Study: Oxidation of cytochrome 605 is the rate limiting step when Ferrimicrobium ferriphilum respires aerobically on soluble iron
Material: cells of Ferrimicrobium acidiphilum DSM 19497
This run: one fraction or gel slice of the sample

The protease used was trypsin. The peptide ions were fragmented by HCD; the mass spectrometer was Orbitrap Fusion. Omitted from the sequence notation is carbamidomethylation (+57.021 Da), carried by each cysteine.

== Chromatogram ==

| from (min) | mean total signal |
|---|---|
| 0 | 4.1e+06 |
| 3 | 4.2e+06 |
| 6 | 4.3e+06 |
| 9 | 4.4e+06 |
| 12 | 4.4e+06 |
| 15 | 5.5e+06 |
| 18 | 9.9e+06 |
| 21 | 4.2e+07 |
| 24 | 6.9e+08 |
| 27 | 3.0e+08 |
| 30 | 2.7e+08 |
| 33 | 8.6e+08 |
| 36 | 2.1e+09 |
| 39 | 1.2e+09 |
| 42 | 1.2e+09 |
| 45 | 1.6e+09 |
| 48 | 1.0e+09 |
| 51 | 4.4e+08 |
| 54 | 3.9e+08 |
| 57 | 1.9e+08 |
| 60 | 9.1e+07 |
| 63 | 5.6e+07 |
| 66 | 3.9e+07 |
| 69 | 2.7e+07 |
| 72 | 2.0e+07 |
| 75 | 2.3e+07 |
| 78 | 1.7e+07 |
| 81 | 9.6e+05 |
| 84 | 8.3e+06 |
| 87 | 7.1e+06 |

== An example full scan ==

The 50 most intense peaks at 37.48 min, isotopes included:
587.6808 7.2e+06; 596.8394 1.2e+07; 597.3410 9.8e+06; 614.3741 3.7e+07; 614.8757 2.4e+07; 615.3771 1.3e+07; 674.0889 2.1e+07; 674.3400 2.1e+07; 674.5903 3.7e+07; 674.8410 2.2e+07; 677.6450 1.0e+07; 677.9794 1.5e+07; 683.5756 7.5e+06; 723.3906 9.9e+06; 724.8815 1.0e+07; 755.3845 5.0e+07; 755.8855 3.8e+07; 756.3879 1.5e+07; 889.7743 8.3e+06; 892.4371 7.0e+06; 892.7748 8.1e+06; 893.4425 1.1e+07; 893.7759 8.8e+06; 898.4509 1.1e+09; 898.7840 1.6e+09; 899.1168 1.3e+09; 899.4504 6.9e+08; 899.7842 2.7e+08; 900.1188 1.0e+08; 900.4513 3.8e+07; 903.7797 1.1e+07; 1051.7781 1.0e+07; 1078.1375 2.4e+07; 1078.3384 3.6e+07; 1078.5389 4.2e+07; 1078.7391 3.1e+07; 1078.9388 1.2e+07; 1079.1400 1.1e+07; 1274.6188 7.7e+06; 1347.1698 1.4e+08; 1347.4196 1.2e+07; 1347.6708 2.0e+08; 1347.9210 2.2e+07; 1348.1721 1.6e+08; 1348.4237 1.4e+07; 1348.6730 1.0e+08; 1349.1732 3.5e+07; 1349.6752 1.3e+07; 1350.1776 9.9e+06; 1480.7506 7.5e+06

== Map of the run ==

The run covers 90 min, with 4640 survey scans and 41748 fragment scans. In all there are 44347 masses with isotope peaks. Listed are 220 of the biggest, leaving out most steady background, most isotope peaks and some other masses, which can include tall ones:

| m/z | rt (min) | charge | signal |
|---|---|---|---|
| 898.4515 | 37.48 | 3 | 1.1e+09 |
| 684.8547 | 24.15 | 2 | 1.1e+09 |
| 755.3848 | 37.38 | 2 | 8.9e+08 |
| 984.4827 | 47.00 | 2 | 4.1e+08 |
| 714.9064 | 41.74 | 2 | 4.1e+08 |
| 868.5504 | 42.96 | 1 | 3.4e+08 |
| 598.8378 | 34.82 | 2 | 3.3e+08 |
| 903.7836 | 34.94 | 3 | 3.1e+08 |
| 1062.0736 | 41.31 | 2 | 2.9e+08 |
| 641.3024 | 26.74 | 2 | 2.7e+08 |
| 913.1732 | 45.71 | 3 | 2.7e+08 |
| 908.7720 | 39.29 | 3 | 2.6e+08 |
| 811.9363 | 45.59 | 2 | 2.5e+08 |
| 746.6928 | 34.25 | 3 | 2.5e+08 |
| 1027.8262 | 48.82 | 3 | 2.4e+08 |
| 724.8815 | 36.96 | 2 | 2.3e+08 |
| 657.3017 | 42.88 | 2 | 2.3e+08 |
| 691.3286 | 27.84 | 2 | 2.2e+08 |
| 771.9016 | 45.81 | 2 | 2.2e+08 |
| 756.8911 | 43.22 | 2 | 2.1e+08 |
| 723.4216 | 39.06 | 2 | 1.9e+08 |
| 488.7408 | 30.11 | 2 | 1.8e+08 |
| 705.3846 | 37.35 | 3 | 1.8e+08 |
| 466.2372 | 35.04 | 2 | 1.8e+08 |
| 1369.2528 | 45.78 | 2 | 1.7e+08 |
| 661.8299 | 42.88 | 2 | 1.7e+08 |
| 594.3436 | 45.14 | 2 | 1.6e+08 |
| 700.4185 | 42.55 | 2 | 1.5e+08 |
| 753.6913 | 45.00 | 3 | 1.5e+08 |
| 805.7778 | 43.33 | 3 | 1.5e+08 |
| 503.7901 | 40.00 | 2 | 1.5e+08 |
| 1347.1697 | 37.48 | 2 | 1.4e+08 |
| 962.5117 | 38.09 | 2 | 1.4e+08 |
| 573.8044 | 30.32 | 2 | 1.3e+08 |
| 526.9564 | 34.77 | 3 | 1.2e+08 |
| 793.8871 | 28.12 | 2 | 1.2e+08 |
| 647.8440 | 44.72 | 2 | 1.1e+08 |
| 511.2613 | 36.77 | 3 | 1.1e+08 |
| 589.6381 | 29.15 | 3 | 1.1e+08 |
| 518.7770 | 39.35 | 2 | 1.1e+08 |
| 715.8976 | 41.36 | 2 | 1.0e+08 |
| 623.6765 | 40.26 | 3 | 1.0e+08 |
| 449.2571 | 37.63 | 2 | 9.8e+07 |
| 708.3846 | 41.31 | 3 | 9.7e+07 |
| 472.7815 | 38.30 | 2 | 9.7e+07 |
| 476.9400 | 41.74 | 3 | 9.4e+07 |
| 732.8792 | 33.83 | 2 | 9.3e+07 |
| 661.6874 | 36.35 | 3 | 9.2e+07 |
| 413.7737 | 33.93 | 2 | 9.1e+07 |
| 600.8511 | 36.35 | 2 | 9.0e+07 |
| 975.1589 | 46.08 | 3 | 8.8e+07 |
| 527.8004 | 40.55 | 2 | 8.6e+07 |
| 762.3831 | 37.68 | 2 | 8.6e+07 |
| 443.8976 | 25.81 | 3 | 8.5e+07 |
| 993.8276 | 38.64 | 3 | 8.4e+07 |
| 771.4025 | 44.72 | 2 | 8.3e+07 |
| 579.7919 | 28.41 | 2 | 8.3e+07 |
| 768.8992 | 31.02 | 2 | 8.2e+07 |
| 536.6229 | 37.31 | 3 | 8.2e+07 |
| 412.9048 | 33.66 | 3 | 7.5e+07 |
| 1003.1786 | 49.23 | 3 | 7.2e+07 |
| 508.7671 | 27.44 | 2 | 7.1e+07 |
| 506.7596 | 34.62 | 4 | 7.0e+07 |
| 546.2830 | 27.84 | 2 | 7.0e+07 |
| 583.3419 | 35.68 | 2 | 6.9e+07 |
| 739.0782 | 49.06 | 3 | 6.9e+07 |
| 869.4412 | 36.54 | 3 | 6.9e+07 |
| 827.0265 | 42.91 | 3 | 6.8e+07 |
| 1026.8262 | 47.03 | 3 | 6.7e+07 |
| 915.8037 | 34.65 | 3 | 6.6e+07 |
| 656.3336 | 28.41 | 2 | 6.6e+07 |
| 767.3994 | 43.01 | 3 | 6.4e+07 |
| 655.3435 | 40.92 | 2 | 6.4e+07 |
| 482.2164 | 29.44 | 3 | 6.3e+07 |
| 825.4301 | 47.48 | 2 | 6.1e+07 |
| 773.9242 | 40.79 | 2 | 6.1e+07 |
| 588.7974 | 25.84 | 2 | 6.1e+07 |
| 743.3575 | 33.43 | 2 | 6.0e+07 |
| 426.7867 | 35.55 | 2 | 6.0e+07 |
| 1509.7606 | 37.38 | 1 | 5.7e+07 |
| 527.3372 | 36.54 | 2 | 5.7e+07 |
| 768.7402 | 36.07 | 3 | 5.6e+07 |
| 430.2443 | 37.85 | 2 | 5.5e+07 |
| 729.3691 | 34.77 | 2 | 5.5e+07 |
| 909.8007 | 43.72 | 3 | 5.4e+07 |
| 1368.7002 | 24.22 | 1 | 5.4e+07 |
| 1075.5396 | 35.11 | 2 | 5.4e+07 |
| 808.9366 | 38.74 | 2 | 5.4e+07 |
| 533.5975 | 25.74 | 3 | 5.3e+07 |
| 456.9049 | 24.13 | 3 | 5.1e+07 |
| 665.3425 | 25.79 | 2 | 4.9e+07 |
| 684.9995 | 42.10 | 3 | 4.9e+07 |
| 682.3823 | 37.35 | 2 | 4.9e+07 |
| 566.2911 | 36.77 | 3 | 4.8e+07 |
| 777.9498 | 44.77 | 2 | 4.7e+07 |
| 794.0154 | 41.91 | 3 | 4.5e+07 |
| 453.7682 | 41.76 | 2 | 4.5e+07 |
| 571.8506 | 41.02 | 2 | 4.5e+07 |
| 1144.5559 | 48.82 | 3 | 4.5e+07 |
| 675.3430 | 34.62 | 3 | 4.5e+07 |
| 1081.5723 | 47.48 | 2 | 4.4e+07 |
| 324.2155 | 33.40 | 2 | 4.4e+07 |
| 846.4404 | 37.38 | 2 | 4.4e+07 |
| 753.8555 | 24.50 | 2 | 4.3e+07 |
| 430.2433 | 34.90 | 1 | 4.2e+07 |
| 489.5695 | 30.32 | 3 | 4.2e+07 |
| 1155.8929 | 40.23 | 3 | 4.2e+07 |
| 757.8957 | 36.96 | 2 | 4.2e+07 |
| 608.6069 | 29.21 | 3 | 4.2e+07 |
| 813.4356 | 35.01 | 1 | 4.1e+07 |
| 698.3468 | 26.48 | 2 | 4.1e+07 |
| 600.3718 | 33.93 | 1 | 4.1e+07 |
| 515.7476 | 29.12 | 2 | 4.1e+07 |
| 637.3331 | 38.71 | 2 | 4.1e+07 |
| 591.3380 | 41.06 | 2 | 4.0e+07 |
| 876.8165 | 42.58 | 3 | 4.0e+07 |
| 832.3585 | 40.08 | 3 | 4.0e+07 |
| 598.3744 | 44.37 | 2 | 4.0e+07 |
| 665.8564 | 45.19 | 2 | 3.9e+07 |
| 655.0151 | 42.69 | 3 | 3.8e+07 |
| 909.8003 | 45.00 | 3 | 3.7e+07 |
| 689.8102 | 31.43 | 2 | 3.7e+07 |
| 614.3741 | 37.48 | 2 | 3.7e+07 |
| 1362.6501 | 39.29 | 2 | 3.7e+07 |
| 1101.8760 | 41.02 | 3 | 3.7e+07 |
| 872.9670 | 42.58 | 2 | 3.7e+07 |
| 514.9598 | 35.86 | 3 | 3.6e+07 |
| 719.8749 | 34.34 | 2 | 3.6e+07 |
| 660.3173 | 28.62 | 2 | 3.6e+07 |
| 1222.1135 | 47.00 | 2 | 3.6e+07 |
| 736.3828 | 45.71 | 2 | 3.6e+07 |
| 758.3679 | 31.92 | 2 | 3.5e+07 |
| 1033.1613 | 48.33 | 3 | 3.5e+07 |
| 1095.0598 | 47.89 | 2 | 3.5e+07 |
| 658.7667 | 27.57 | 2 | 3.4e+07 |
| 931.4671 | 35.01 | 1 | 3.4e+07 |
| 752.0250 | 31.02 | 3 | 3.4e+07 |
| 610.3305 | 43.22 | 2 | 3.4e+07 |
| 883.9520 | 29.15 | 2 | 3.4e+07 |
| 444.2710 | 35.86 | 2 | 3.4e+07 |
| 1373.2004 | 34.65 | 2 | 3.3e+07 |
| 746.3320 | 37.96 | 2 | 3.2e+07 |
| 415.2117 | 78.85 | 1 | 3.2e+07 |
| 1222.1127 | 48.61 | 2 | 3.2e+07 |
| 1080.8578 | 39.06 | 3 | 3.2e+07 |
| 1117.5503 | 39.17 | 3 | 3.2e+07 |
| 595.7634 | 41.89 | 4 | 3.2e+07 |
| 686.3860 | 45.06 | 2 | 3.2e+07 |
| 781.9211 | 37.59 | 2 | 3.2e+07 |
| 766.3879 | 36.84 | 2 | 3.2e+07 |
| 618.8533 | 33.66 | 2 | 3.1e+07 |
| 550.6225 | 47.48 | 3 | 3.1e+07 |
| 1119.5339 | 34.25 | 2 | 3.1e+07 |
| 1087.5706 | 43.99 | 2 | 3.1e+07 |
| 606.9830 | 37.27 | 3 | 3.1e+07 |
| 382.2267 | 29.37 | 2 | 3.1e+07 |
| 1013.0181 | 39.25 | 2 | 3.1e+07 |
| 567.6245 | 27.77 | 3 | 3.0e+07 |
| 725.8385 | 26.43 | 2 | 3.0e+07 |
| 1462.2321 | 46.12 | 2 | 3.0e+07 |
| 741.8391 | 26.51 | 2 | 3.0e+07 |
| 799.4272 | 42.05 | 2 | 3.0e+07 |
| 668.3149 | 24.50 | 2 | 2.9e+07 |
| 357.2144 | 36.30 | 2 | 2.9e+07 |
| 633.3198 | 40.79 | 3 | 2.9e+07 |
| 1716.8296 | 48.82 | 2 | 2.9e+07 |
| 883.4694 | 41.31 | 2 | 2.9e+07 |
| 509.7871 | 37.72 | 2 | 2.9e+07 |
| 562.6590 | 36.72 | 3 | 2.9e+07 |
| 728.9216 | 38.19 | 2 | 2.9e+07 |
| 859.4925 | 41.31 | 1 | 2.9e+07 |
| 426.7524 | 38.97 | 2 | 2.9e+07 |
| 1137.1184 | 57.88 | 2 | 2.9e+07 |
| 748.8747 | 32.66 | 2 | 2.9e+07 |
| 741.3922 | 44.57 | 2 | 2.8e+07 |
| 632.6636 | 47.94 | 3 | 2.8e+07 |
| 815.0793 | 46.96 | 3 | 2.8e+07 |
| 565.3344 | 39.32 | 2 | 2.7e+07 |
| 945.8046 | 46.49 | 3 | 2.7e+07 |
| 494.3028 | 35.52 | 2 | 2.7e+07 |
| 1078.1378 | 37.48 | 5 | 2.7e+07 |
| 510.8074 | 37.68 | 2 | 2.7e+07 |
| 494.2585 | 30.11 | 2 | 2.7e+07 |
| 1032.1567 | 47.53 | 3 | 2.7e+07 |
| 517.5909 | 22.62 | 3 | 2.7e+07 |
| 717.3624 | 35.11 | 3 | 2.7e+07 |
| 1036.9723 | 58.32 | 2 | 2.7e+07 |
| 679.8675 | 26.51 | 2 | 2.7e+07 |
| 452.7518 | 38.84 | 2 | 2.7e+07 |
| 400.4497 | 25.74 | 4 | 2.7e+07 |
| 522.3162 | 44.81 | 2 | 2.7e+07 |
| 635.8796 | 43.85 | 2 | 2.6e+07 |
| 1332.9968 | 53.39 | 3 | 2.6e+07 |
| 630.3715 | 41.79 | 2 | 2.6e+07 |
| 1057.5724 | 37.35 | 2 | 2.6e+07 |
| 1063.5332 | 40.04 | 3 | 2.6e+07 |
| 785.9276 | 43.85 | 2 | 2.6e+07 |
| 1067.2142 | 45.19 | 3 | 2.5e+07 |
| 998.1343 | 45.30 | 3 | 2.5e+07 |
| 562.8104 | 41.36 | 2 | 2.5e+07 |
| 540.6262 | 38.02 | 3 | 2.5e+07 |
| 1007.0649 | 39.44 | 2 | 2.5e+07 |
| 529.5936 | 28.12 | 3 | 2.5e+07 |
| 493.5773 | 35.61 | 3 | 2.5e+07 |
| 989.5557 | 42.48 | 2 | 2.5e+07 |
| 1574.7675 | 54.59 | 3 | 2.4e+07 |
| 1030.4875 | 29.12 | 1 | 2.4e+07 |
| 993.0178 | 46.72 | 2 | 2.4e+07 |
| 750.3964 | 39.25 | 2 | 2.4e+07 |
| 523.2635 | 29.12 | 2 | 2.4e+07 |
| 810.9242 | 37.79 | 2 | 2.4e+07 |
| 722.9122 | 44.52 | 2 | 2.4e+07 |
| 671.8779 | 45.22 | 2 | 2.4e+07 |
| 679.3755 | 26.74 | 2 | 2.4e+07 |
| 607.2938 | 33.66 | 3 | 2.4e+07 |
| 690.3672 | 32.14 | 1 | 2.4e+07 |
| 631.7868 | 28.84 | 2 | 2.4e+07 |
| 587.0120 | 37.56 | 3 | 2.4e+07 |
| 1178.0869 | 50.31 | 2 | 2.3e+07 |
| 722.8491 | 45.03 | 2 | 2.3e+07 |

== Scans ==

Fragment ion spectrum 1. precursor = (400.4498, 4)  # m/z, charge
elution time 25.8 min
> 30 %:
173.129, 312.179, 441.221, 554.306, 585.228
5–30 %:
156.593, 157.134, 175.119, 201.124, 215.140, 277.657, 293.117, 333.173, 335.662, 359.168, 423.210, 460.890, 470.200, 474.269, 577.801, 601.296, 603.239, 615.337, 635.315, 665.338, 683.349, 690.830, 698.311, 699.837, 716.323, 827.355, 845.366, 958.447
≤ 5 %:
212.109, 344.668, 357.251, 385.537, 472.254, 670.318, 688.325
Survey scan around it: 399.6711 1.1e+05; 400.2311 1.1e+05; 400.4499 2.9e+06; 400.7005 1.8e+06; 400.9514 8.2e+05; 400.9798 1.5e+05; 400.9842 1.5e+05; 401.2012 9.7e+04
Ranked matches: {"SLEDSRDIEIEHR": "high"}
Source protein: DNA-directed RNA polymerase subunit beta' (rpoC, A0A0D8FX28)
Fragment ions:
175.119  y1+
312.179  y2+
156.593  y2++
441.221  y3+
554.306  y4+
277.657  y4++
683.349  y5+
577.801  y9++
385.537  y9+++
635.315  y10++
699.837  y11++
201.124  b2+
688.325  b6+
344.668  b6++
423.210  y3-H2O+
212.109  y3-H2O++
665.338  y5-H2O+
333.173  y5-H2O++
690.830  y11-H2O++
670.318  b6-H2O+
335.662  b6-H2O++
173.129  a2+
359.168  internal DSR
472.254  internal SRDI

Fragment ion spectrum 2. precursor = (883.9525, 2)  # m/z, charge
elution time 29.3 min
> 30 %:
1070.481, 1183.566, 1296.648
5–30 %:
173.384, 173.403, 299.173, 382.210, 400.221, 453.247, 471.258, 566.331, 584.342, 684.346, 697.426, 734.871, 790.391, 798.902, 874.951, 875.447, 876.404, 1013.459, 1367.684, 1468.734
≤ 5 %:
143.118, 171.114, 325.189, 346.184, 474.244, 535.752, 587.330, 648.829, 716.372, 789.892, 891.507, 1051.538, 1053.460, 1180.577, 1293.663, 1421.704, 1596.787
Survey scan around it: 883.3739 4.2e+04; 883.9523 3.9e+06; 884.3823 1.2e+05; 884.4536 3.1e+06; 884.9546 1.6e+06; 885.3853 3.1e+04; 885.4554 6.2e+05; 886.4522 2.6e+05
Ranked matches: {"AVQTALIGHCELQGNR": "high"}
Source protein: Phage tail sheath protein (FEAC_28460, A0A0D8FR14)
Fragment ions:
346.184  y3+
474.244  y4+
587.330  y5+
716.372  y6+
876.404  y7+
1013.459  y8+
1070.481  y9+
1183.566  y10+
1296.648  y11+
648.829  y11++
1367.684  y12+
684.346  y12++
1468.734  y13+
734.871  y13++
1596.787  y14+
798.902  y14++
171.114  b2+
299.173  b3+
400.221  b4+
471.258  b5+
584.342  b6+
697.426  b7+
891.507  b9+
1051.538  b10+
1180.577  b11+
1293.663  b12+
1053.460  y9-NH3+
789.892  y14-H2O++
790.391  y14-NH3++
382.210  b4-H2O+
453.247  b5-H2O+
566.331  b6-H2O+
143.118  a2+
874.951  precursor-H2O++
875.447  precursor-NH3++

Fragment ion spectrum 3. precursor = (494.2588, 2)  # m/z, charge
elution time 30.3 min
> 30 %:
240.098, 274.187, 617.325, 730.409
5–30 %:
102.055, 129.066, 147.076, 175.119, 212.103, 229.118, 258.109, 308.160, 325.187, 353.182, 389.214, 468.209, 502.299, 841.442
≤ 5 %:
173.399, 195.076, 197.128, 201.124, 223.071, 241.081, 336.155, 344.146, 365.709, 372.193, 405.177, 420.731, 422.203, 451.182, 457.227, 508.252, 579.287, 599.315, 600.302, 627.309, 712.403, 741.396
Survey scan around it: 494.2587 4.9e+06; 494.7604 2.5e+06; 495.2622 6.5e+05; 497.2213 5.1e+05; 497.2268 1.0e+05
Ranked matches: {"EQIDLDVR": "high"}
Source protein: Small ribosomal subunit protein uS4 (rpsD, A0A0D8FYR5)
Fragment ions:
175.119  y1+
274.187  y2+
389.214  y3+
502.299  y4+
617.325  y5+
730.409  y6+
365.709  y6++
258.109  b2+
600.302  y5-NH3+
712.403  y6-H2O+
841.442  y7-NH3+
420.731  y7-H2O++
240.098  b2-H2O+
241.081  b2-NH3+
353.182  b3-H2O+
468.209  b4-H2O+
102.055  a1+
201.124  internal ID-CO
229.118  internal ID
344.146  internal DLD
457.227  internal IDLD

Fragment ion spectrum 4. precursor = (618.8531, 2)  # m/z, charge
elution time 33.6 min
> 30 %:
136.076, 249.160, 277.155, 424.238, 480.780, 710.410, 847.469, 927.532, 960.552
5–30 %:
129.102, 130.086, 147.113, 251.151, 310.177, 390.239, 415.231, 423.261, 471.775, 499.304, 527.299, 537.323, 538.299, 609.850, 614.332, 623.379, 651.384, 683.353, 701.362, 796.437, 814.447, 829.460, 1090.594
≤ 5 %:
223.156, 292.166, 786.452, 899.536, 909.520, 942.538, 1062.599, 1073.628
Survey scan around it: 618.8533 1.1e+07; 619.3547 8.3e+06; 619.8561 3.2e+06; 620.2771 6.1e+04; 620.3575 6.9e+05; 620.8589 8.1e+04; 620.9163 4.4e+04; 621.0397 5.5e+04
Ranked matches: {"YIIHSSLLYK": "high"}
Source protein: Membrane protein insertase YidC (yidC, A0A0D8FU09)
Fragment ions:
147.113  y1+
310.177  y2+
423.261  y3+
623.379  y5+
710.410  y6+
847.469  y7+
424.238  y7++
960.552  y8+
480.780  y8++
1073.628  y9+
537.323  y9++
277.155  b2+
390.239  b3+
527.299  b4+
614.332  b5+
701.362  b6+
814.447  b7+
927.532  b8+
1090.594  b9+
129.102  y1-H2O+
130.086  y1-NH3+
292.166  y2-H2O+
829.460  y7-H2O+
415.231  y7-H2O++
942.538  y8-H2O+
471.775  y8-H2O++
683.353  b6-H2O+
796.437  b7-H2O+
909.520  b8-H2O+
249.160  a2+
499.304  a4+
786.452  a7+
899.536  a8+
1062.599  a9+
609.850  precursor-H2O++
223.156  internal IH-CO
251.151  internal IH
136.076  Y immonium

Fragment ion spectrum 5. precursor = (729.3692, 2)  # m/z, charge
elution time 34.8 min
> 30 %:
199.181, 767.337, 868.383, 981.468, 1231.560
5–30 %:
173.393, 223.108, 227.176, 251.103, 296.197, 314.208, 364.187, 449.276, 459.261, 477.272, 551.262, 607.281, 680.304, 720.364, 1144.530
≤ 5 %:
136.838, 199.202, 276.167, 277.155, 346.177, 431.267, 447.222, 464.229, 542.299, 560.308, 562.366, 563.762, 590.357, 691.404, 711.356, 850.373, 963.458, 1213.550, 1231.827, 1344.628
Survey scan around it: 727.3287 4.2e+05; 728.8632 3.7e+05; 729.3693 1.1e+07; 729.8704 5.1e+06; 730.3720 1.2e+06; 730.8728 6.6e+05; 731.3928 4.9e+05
Ranked matches: {"LISYLTSQ(deam)SGMTR": "high"}
Source protein: Multiple sugar-binding protein (msmE, A0A0D8FU92)
Fragment ions:
276.167  y2+
464.229  y4+
551.262  y5+
680.304  y6+
767.337  y7+
868.383  y8+
981.468  y9+
1144.530  y10+
1231.560  y11+
227.176  b2+
314.208  b3+
477.272  b4+
590.357  b5+
691.404  b6+
850.373  y8-H2O+
963.458  y9-H2O+
563.762  y10-H2O++
1213.550  y11-H2O+
607.281  y11-H2O++
296.197  b3-H2O+
459.261  b4-H2O+
199.181  a2+
449.276  a4+
720.364  precursor-H2O++
223.108  internal SY-CO
251.103  internal SY
277.155  internal YL
346.177  internal ISY-H2O
364.187  internal ISY

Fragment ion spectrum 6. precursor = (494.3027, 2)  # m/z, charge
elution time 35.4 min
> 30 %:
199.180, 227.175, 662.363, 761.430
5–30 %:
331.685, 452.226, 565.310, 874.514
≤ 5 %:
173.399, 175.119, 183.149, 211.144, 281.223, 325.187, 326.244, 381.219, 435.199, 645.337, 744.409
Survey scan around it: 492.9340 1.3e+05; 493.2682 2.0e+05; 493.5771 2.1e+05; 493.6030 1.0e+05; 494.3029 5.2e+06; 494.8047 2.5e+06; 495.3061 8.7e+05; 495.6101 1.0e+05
Ranked matches: {"ILVPINYR": "high"}
Source protein: Long-chain-fatty-acid--CoA ligase (FEAC_01680, A0A0D8FYC7)
Fragment ions:
175.119  y1+
452.226  y3+
565.310  y4+
662.363  y5+
331.685  y5++
761.430  y6+
381.219  y6++
874.514  y7+
227.175  b2+
326.244  b3+
435.199  y3-NH3+
645.337  y5-NH3+
744.409  y6-NH3+
199.180  a2+
183.149  internal PI-CO
211.144  internal PI
325.187  internal PIN

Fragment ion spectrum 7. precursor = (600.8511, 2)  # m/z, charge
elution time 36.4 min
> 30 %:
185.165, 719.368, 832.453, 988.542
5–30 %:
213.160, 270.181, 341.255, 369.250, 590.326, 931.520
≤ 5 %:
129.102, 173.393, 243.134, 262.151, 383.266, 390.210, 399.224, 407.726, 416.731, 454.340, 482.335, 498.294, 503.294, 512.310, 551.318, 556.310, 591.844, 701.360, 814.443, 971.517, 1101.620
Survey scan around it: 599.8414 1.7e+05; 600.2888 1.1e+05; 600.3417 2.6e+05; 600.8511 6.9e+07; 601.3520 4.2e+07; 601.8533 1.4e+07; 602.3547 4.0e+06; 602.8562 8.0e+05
Ranked matches: {"VIGVLESIQSR": "high"}
Source protein: Catalase-peroxidase (katG, A0A0D8FQQ1)
Fragment ions:
262.151  y2+
390.210  y3+
503.294  y4+
590.326  y5+
719.368  y6+
832.453  y7+
416.731  y7++
931.520  y8+
988.542  y9+
1101.620  y10+
551.318  y10++
213.160  b2+
270.181  b3+
369.250  b4+
482.335  b5+
701.360  y6-H2O+
814.443  y7-H2O+
407.726  y7-H2O++
971.517  y9-NH3+
185.165  a2+
341.255  a4+
454.340  a5+
591.844  precursor-H2O++
243.134  internal LE
383.266  internal IGVL
399.224  internal GVLE

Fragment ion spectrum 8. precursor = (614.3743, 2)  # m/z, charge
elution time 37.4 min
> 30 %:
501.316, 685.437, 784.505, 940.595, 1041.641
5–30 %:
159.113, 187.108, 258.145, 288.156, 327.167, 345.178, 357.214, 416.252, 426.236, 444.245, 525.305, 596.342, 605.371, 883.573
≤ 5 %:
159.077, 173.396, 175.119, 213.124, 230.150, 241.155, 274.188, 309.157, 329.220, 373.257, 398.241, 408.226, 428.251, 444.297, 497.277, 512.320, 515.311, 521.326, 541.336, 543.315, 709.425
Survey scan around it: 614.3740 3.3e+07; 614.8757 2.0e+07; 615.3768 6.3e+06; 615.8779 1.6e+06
Ranked matches: {"SVTGVVALGAVVR": "high"}
Source protein: 6,7-dimethyl-8-ribityllumazine synthase (ribH, A0A0D8FVQ7)
Fragment ions:
175.119  y1+
274.188  y2+
373.257  y3+
444.297  y4+
501.316  y5+
685.437  y7+
784.505  y8+
883.573  y9+
940.595  y10+
1041.641  y11+
521.326  y11++
187.108  b2+
288.156  b3+
345.178  b4+
444.245  b5+
543.315  b6+
512.320  y11-H2O++
327.167  b4-H2O+
426.236  b5-H2O+
525.305  b6-H2O+
596.342  b7-H2O+
709.425  b8-H2O+
159.113  a2+
416.252  a5+
605.371  precursor-H2O++
159.077  internal TG
258.145  internal VTG
357.214  internal VTGV

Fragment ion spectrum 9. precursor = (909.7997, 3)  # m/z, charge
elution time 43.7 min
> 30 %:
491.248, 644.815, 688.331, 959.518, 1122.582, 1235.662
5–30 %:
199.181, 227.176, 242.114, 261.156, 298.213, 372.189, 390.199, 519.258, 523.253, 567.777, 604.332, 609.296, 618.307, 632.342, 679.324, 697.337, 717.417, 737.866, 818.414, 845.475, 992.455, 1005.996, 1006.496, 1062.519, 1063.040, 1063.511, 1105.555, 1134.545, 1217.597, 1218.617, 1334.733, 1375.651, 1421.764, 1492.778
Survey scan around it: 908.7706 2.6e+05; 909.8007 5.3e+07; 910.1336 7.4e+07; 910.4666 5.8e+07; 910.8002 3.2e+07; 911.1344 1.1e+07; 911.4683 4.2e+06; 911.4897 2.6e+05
Ranked matches: {"LIAYNDQSSAATASVLYNQLITQ(deam)NK": "fairly high"}
Source protein: Leucine-specific-binding protein (livK, A0A0D8FQH3)
Fragment ions:
261.156  y2+
390.199  y3+
491.248  y4+
604.332  y5+
717.417  y6+
845.475  y7+
959.518  y8+
1122.582  y9+
1235.662  y10+
1334.733  y11+
1421.764  y12+
227.176  b2+
298.213  b3+
818.414  b7+
1063.511  b10+
1134.545  b11+
372.189  y3-H2O+
1105.555  y9-NH3+
1375.651  b14-H2O+
199.181  a2+
519.258  internal LYNQ

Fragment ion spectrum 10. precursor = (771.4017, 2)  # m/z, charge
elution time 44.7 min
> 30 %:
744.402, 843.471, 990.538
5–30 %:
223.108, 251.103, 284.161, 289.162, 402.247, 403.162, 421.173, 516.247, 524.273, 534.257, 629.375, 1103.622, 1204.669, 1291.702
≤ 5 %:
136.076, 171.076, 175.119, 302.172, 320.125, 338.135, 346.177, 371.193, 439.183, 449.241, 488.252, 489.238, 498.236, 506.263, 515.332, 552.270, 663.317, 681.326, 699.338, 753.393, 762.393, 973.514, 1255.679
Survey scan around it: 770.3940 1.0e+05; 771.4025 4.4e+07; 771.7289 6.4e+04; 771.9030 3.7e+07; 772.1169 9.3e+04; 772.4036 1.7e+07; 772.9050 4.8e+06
Ranked matches: {"SYSTLFVDNILNR": "high"}
Source protein: Foldase protein PrsA (prsA, A0A0D8FUV8)
Fragment ions:
175.119  y1+
289.162  y2+
402.247  y3+
515.332  y4+
629.375  y5+
744.402  y6+
843.471  y7+
990.538  y8+
1103.622  y9+
1204.669  y10+
1291.702  y11+
251.103  b2+
338.135  b3+
439.183  b4+
552.270  b5+
699.338  b6+
973.514  y8-NH3+
320.125  b3-H2O+
421.173  b4-H2O+
534.257  b5-H2O+
681.326  b6-H2O+
223.108  a2+
524.273  a5+
762.393  precursor-H2O++
284.161  internal STL-H2O
302.172  internal STL
449.241  internal STLF
136.076  Y immonium

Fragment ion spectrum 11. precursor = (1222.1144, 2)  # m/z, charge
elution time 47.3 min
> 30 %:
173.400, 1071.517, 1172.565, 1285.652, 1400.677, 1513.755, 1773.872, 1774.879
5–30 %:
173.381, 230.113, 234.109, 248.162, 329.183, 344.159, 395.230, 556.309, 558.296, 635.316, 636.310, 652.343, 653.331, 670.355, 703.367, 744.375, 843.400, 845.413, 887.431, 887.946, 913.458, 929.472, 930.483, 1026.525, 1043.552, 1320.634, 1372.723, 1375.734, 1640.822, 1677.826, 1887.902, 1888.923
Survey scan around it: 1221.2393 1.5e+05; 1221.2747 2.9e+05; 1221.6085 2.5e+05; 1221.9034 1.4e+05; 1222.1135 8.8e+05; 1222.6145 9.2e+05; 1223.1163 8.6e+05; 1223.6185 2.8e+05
Ranked matches: {"LGGVTQNPYLN(deam)LTPETWYFTK": "high"}
Source protein: Periplasmic oligopeptide-binding protein (oppA, A0A0D8FXN5)
Fragment ions:
248.162  y2+
395.230  y3+
558.296  y4+
744.375  y5+
845.413  y6+
1071.517  y8+
1172.565  y9+
1285.652  y10+
1400.677  y11+
1513.755  y12+
1773.872  y14+
887.431  y14++
1887.902  y15+
556.309  b6+
670.355  b7+
930.483  b9+
1043.552  b10+
1372.723  b13+
652.343  b7-H2O+
653.331  b7-NH3+
913.458  b9-NH3+
1026.525  b10-NH3+
230.113  internal TQ
329.183  internal VTQ
344.159  internal TQN
703.367  internal PYLN(deam)LT
1774.879  y14+ isotope

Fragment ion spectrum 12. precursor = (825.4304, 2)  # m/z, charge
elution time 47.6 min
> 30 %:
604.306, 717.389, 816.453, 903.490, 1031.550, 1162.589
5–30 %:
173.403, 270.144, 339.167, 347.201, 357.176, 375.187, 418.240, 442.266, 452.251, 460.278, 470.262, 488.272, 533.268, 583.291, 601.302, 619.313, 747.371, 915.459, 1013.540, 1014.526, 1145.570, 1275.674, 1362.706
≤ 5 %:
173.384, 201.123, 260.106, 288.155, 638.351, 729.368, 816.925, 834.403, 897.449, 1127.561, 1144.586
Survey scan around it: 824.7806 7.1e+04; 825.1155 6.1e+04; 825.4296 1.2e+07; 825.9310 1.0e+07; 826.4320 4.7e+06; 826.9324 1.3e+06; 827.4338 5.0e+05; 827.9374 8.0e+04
Ranked matches: {"SSLSLMQSVIADATAR": "high"}
Source protein: Pseudomonalisin (pcp4, A0A0D8FTV2)
Fragment ions:
347.201  y3+
418.240  y4+
533.268  y5+
604.306  y6+
717.389  y7+
816.453  y8+
903.490  y9+
452.251  y9++
1031.550  y10+
1162.589  y11+
1275.674  y12+
1362.706  y13+
288.155  b3+
375.187  b4+
488.272  b5+
619.313  b6+
747.371  b7+
834.403  b8+
1013.540  y10-H2O+
1014.526  y10-NH3+
1144.586  y11-H2O+
1145.570  y11-NH3+
270.144  b3-H2O+
357.176  b4-H2O+
470.262  b5-H2O+
601.302  b6-H2O+
915.459  b9-H2O+
460.278  a5+
816.925  precursor-NH3++
201.123  internal SL
260.106  internal MQ

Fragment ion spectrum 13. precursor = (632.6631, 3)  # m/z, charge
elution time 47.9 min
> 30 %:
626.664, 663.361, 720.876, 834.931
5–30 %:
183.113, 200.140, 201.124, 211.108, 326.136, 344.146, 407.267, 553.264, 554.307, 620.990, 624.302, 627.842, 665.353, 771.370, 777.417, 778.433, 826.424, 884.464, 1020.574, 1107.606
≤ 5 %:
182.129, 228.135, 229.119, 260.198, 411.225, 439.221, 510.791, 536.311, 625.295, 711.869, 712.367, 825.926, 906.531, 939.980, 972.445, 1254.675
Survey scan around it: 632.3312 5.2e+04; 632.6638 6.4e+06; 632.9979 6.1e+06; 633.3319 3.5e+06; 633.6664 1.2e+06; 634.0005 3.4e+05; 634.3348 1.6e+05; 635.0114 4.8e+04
Ranked matches: {"QVDLDAFSNKIEEFLK": "high"}
Source protein: Uncharacterized protein (FEAC_18280, A0A0D8FTL5)
Fragment ions:
260.198  y2+
407.267  y3+
536.311  y4+
665.353  y5+
778.433  y6+
906.531  y7+
1020.574  y8+
510.791  y8++
1107.606  y9+
554.307  y9++
1254.675  y10+
627.842  y10++
663.361  y11++
720.876  y12++
777.417  y13++
834.931  y14++
884.464  y15++
228.135  b2+
711.869  y12-H2O++
712.367  y12-NH3++
825.926  y14-H2O++
826.424  y14-NH3++
211.108  b2-NH3+
326.136  b3-NH3+
439.221  b4-NH3+
553.264  b5-H2O+
624.302  b6-H2O+
771.370  b7-H2O+
972.445  b9-H2O+
200.140  a2+
626.664  precursor-H2O+++
201.124  internal DL-CO
229.119  internal DL
344.146  internal DLD

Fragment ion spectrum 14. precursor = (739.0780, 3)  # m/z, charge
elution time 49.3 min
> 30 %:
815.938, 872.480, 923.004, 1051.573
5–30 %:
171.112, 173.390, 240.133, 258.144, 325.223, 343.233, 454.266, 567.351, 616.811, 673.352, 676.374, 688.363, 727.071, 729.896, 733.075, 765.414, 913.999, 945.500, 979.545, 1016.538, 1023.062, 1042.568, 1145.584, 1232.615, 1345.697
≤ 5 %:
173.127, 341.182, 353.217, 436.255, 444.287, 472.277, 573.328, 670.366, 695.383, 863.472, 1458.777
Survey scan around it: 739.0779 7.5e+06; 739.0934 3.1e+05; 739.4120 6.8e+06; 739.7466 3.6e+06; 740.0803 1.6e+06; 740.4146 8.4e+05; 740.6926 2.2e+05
Ranked matches: {"LGSLTLTALLSEAEKDEIVGR": "high"}
Source protein: Integration host factor-like helix-two turn-helix domain-containing protein (FEAC_19520, A0A0D8FVS0)
Fragment ions:
688.363  y6+
945.500  y8+
1016.538  y9+
1145.584  y10+
1232.615  y11+
616.811  y11++
1345.697  y12+
673.352  y12++
1458.777  y13+
729.896  y13++
765.414  y14++
815.938  y15++
872.480  y16++
923.004  y17++
979.545  y18++
1023.062  y19++
1051.573  y20++
171.112  b2+
258.144  b3+
472.277  b5+
863.472  y16-H2O++
913.999  y17-H2O++
1042.568  y20-H2O++
240.133  b3-H2O+
353.217  b4-H2O+
454.266  b5-H2O+
567.351  b6-H2O+
733.075  precursor-H2O+++

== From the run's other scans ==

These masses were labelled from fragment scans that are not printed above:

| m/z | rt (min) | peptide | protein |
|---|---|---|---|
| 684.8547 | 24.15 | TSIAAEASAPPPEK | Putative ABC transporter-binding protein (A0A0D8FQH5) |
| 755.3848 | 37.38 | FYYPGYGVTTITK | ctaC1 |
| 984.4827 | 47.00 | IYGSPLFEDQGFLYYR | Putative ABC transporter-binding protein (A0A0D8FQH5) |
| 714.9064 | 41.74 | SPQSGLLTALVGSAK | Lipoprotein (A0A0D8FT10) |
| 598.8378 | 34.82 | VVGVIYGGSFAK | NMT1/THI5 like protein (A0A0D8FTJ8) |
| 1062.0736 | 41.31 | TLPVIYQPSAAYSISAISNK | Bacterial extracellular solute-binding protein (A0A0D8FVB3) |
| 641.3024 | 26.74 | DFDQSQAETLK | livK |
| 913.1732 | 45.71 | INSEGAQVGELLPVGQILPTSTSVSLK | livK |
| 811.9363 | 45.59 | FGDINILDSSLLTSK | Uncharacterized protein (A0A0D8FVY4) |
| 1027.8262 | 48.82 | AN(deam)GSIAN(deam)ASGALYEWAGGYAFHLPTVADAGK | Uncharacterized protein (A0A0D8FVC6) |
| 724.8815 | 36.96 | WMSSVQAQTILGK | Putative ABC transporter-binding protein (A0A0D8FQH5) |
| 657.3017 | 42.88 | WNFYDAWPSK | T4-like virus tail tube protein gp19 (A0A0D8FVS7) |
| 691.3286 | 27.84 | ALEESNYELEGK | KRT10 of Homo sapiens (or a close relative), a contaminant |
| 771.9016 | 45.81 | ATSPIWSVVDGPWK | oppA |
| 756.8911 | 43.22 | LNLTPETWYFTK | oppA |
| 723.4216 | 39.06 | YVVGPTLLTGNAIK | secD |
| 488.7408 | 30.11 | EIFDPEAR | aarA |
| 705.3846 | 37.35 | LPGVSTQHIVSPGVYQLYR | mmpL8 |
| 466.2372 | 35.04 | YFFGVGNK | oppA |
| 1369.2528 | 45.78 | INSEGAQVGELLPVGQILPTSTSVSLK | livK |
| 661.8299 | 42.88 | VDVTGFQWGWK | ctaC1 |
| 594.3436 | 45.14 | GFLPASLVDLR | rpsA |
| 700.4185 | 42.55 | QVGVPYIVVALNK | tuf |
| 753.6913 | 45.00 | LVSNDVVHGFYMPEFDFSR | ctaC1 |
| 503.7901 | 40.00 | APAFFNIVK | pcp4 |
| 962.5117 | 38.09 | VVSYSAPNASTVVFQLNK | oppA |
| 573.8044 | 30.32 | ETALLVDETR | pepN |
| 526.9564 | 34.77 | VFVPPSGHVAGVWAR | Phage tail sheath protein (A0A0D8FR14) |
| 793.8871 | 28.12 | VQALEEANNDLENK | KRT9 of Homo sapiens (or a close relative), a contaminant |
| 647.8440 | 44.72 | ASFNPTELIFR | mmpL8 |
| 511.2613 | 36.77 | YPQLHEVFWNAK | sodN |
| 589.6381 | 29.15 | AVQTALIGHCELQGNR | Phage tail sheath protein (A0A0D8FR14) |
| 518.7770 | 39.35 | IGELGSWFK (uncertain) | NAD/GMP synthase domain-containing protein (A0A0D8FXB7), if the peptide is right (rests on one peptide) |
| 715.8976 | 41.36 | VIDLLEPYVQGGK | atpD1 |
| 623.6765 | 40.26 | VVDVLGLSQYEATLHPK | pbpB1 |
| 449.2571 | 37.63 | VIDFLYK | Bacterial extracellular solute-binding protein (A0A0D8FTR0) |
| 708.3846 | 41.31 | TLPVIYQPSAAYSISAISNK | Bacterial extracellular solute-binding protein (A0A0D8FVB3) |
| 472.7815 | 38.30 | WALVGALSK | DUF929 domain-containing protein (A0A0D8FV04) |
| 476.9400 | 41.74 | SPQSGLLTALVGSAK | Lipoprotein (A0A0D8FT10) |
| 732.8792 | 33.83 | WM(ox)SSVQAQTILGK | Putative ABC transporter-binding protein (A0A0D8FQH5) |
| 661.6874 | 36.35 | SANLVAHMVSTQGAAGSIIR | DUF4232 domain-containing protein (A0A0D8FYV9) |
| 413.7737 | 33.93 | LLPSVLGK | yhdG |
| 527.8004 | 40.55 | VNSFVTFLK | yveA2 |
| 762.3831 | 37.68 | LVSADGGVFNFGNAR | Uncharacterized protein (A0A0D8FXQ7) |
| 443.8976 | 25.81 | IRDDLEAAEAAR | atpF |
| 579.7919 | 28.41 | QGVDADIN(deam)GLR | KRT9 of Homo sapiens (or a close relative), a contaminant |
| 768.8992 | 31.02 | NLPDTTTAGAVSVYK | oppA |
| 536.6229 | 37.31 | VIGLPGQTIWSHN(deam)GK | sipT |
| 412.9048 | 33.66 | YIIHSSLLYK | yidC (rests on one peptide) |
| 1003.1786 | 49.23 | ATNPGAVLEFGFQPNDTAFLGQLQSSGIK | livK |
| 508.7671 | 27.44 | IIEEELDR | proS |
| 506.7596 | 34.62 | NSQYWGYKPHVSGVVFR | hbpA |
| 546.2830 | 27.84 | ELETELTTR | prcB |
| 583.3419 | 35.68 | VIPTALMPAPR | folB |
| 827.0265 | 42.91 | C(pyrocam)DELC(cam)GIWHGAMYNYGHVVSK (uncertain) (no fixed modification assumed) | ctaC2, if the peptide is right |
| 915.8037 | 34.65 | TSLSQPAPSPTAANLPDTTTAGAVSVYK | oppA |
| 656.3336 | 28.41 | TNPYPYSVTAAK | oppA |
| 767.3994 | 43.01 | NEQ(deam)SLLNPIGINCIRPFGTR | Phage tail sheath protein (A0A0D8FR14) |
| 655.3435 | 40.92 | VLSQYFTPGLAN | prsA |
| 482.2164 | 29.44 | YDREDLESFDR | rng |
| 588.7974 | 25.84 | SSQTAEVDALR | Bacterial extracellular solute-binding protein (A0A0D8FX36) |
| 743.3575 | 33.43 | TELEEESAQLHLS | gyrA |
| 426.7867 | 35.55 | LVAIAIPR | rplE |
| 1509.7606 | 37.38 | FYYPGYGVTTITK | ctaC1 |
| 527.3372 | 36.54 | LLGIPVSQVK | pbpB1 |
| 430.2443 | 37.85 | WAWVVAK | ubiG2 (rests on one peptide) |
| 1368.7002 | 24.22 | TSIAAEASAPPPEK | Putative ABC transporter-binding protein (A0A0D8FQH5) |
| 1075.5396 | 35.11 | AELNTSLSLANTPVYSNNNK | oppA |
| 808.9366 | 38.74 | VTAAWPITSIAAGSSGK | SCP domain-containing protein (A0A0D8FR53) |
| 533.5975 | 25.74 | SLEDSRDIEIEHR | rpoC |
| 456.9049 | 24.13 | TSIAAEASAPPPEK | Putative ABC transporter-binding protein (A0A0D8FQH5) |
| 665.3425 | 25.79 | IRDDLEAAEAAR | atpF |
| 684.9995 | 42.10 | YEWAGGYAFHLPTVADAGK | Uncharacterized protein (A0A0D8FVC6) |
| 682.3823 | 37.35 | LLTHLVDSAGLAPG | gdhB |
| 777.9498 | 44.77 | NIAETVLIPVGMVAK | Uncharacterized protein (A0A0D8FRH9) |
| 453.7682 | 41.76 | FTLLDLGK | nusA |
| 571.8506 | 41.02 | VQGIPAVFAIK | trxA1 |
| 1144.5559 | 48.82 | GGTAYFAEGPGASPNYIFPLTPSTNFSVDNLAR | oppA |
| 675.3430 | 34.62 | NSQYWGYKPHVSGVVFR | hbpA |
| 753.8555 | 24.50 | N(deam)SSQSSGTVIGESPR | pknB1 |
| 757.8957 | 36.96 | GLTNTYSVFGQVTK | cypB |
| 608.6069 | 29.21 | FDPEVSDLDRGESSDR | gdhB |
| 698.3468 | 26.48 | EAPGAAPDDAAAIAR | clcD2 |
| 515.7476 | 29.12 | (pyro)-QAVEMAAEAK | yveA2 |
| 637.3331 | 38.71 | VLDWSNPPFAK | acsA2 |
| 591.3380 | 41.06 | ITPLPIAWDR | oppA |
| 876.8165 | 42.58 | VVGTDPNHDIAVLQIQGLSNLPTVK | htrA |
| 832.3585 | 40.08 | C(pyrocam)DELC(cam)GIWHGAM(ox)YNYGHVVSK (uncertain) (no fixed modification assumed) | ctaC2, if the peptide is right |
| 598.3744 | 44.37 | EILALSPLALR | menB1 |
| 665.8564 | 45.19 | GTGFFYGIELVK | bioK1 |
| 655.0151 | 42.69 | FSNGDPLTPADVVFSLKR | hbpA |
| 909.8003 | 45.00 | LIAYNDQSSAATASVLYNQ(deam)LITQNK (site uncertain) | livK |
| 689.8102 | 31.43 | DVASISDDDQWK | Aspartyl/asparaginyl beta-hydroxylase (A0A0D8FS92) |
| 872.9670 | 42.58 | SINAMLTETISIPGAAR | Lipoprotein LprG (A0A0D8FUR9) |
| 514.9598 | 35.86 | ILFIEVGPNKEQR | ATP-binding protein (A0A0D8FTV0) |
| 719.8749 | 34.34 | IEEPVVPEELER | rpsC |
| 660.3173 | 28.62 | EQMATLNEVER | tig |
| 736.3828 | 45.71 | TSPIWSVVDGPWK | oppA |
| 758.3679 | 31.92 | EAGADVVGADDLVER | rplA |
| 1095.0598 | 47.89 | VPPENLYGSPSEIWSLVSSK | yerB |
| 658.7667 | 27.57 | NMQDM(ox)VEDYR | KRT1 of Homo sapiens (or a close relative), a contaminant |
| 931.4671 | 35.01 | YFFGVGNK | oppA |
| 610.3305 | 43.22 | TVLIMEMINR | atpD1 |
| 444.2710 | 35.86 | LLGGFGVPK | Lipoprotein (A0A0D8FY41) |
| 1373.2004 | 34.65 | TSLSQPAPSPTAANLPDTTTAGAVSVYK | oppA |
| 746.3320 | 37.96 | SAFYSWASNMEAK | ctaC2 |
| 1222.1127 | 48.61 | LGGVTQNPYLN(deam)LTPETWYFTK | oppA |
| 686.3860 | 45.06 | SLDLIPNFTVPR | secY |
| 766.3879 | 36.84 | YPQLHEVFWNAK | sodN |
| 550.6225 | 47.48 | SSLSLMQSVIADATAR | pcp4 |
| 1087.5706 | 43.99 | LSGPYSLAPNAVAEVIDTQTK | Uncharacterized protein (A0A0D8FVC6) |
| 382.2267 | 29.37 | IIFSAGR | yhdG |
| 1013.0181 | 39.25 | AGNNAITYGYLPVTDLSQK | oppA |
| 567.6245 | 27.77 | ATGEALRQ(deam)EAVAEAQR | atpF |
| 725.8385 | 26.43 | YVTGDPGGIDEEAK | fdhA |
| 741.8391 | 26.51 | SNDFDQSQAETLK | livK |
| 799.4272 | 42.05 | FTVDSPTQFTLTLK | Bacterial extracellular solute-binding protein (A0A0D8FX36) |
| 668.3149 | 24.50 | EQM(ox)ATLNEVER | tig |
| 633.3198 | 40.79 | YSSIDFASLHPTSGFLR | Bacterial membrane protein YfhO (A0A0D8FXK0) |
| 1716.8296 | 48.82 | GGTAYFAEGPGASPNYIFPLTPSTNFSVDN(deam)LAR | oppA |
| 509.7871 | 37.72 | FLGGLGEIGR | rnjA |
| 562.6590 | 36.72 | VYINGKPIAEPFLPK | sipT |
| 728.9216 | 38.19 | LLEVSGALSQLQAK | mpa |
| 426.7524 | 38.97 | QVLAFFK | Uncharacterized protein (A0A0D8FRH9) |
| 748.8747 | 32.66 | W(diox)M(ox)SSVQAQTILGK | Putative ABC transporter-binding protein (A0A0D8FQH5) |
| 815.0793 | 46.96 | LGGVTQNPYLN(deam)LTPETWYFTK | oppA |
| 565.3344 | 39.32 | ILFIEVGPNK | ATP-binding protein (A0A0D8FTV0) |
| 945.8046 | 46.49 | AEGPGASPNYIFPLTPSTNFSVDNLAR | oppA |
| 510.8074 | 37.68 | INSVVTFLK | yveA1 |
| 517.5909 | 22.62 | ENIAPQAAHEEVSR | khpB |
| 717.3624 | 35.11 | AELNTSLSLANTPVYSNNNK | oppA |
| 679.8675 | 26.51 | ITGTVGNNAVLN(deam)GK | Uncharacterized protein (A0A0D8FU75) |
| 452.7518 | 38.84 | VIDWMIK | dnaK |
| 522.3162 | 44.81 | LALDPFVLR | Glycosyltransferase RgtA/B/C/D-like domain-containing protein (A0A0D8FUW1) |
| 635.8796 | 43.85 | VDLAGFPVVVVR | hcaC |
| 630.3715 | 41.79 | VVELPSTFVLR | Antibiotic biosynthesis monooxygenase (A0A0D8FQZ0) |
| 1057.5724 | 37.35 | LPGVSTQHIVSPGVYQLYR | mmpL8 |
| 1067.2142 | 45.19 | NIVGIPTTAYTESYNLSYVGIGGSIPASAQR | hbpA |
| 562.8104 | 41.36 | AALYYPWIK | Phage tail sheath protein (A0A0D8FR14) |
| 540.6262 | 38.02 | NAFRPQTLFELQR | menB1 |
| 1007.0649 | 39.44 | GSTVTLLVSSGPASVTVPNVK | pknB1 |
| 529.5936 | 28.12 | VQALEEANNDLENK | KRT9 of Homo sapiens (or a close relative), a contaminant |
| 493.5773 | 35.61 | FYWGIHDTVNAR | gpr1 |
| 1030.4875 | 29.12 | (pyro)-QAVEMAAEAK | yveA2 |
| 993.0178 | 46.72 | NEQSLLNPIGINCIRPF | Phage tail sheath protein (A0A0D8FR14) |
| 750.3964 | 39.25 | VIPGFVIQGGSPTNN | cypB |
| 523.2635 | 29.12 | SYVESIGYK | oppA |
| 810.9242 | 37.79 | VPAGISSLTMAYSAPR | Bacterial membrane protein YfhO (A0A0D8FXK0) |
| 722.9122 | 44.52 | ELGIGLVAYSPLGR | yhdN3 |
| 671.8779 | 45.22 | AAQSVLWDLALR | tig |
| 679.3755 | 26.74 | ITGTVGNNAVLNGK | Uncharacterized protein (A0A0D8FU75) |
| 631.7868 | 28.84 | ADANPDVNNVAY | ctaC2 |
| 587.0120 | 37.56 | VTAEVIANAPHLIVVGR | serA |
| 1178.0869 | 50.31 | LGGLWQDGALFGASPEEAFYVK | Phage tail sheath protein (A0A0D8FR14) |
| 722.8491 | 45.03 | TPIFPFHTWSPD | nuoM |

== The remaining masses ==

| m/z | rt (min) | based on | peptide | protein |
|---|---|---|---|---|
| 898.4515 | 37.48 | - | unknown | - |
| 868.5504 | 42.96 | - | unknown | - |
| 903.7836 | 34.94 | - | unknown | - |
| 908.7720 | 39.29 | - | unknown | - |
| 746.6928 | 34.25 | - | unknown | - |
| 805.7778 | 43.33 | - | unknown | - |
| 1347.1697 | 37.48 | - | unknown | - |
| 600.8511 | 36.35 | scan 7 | VIGVLESIQSR | katG |
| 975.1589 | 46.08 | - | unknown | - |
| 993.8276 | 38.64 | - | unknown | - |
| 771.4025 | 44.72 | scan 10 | SYSTLFVDNILNR | prsA |
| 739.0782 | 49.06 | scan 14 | LGSLTLTALLSEAEKDEIVGR | Integration host factor-like helix-two turn-helix domain-containing protein (A0A0D8FVS0) |
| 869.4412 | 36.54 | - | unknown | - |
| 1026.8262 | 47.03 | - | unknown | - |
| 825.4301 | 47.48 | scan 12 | SSLSLMQSVIADATAR | pcp4 |
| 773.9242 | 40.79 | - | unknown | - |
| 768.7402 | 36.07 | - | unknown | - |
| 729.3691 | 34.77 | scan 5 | LISYLTSQ(deam)SGMTR | msmE |
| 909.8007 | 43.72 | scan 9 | LIAYNDQSSAATASVLYNQLITQ(deam)NK | livK |
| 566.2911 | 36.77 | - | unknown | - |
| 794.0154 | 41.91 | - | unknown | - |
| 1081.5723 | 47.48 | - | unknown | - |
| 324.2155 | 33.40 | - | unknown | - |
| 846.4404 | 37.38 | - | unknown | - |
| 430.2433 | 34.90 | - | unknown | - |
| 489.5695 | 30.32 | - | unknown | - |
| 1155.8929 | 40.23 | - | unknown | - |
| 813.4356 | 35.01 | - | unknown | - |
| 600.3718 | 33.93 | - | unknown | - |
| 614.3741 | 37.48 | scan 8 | SVTGVVALGAVVR | ribH |
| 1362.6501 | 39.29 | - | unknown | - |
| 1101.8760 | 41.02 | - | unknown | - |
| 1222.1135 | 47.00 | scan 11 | LGGVTQNPYLN(deam)LTPETWYFTK | oppA |
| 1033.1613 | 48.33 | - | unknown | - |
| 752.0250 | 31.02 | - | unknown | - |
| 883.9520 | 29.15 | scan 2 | AVQTALIGHCELQGNR | Phage tail sheath protein (A0A0D8FR14) |
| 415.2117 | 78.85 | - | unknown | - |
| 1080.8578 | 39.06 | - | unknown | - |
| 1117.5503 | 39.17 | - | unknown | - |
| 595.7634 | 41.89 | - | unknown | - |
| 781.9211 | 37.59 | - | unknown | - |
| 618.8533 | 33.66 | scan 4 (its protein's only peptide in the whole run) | YIIHSSLLYK | yidC (rests on one peptide) |
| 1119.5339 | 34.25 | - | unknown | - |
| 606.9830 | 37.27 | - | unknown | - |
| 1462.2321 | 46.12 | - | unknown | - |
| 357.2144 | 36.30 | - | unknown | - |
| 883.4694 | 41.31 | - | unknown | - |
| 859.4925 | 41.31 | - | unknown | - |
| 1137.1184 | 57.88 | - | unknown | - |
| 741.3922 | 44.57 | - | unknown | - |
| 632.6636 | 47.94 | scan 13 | QVDLDAFSNKIEEFLK | Uncharacterized protein (A0A0D8FTL5) |
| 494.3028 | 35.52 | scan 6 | ILVPINYR | Long-chain-fatty-acid--CoA ligase (A0A0D8FYC7) |
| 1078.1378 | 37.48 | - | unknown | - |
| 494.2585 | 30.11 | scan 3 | EQIDLDVR | rpsD |
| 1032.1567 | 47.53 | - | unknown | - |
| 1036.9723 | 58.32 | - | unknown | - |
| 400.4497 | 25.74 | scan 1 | SLEDSRDIEIEHR | rpoC |
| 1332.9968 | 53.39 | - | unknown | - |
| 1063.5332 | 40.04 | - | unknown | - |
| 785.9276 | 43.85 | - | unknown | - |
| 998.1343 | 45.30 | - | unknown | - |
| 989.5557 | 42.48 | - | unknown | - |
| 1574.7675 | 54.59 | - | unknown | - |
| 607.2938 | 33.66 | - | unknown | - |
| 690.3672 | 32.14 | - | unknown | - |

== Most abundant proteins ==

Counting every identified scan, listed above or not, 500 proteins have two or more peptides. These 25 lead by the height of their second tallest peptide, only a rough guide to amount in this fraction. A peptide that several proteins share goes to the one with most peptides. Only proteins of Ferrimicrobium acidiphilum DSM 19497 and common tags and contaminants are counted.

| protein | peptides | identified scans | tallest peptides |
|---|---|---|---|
| Putative ABC transporter-binding protein (FEAC_27220, A0A0D8FQH5) | 27 | 373 | 1.1e+09 4.1e+08 2.3e+08 |
| Leucine-specific-binding protein (livK, A0A0D8FQH3) | 28 | 227 | 2.7e+08 2.7e+08 7.2e+07 |
| Periplasmic oligopeptide-binding protein (oppA, A0A0D8FXN5) | 108 | 714 | 2.2e+08 2.1e+08 1.8e+08 |
| Cytochrome c oxidase subunit 2 (ctaC1, A0A0D8FYN9) | 10 | 96 | 8.9e+08 1.7e+08 1.5e+08 |
| Phage tail sheath protein (FEAC_28460, A0A0D8FR14) | 36 | 214 | 1.2e+08 1.1e+08 6.4e+07 |
| Membrane transport protein mmpL8 (mmpL8, A0A0D8FY34) | 6 | 26 | 1.8e+08 1.1e+08 5.8e+06 |
| Keratin, type I cytoskeletal 9 (KRT9, P35527, Homo sapiens), a common contaminant | 7 | 44 | 1.2e+08 8.3e+07 1.5e+07 |
| Foldase protein PrsA (prsA, A0A0D8FUV8) | 12 | 49 | 8.3e+07 6.4e+07 1.2e+07 |
| Pseudomonalisin (pcp4, A0A0D8FTV2) | 4 | 57 | 1.5e+08 6.1e+07 1.3e+06 |
| Penicillin-binding protein PbpB (pbpB1, A0A0D8FXR8) | 10 | 39 | 1.0e+08 5.7e+07 1.5e+07 |
| Uncharacterized protein (FEAC_09450, A0A0D8FVC6) | 10 | 105 | 2.4e+08 4.9e+07 3.1e+07 |
| NAD-specific glutamate dehydrogenase (gdhB, A0A0D8FYP6) | 17 | 80 | 4.9e+07 4.2e+07 1.3e+07 |
| Aspartate-proton symporter (yveA2, A0A0D8FWT5) | 4 | 109 | 8.6e+07 4.1e+07 3.4e+06 |
| Heme-binding protein A (hbpA, A0A0D8FTQ9) | 16 | 79 | 7.0e+07 3.8e+07 2.5e+07 |
| ATP synthase subunit beta (atpD1, A0A0D8FYN2) | 8 | 91 | 1.0e+08 3.4e+07 7.9e+06 |
| cytochrome-c oxidase (ctaC2, A0A0D8FR91) | 9 | 77 | 6.8e+07 3.2e+07 2.4e+07 |
| Putative amino acid permease YhdG (yhdG, A0A0D8FTK6) | 3 | 33 | 9.1e+07 3.1e+07 6.4e+05 |
| Bacterial extracellular solute-binding protein (FEAC_02050, A0A0D8FX36) | 15 | 82 | 6.1e+07 3.0e+07 1.9e+07 |
| ATP synthase subunit b (atpF, A0A0D8FWR0) | 6 | 47 | 8.5e+07 3.0e+07 2.0e+07 |
| Uncharacterized protein (FEAC_23670, A0A0D8FRH9) | 3 | 34 | 4.7e+07 2.9e+07 6.1e+05 |
| Signal peptidase I (sipT, A0A0D8FXK4) | 5 | 25 | 8.2e+07 2.9e+07 3.2e+05 |
| ATP-binding protein (FEAC_18530, A0A0D8FTV0) | 2 | 16 | 3.6e+07 2.7e+07 |
| non-specific serine/threonine protein kinase (pknB1, A0A0D8FTE6) | 10 | 56 | 4.3e+07 2.5e+07 8.3e+06 |
| 1,4-dihydroxy-2-naphthoyl-CoA synthase (menB1, A0A0D8FU93) | 4 | 24 | 4.0e+07 2.5e+07 3.2e+06 |
| Peptidyl-prolyl cis-trans isomerase (cypB, A0A0D8FTG1) | 15 | 102 | 4.2e+07 2.4e+07 9.2e+06 |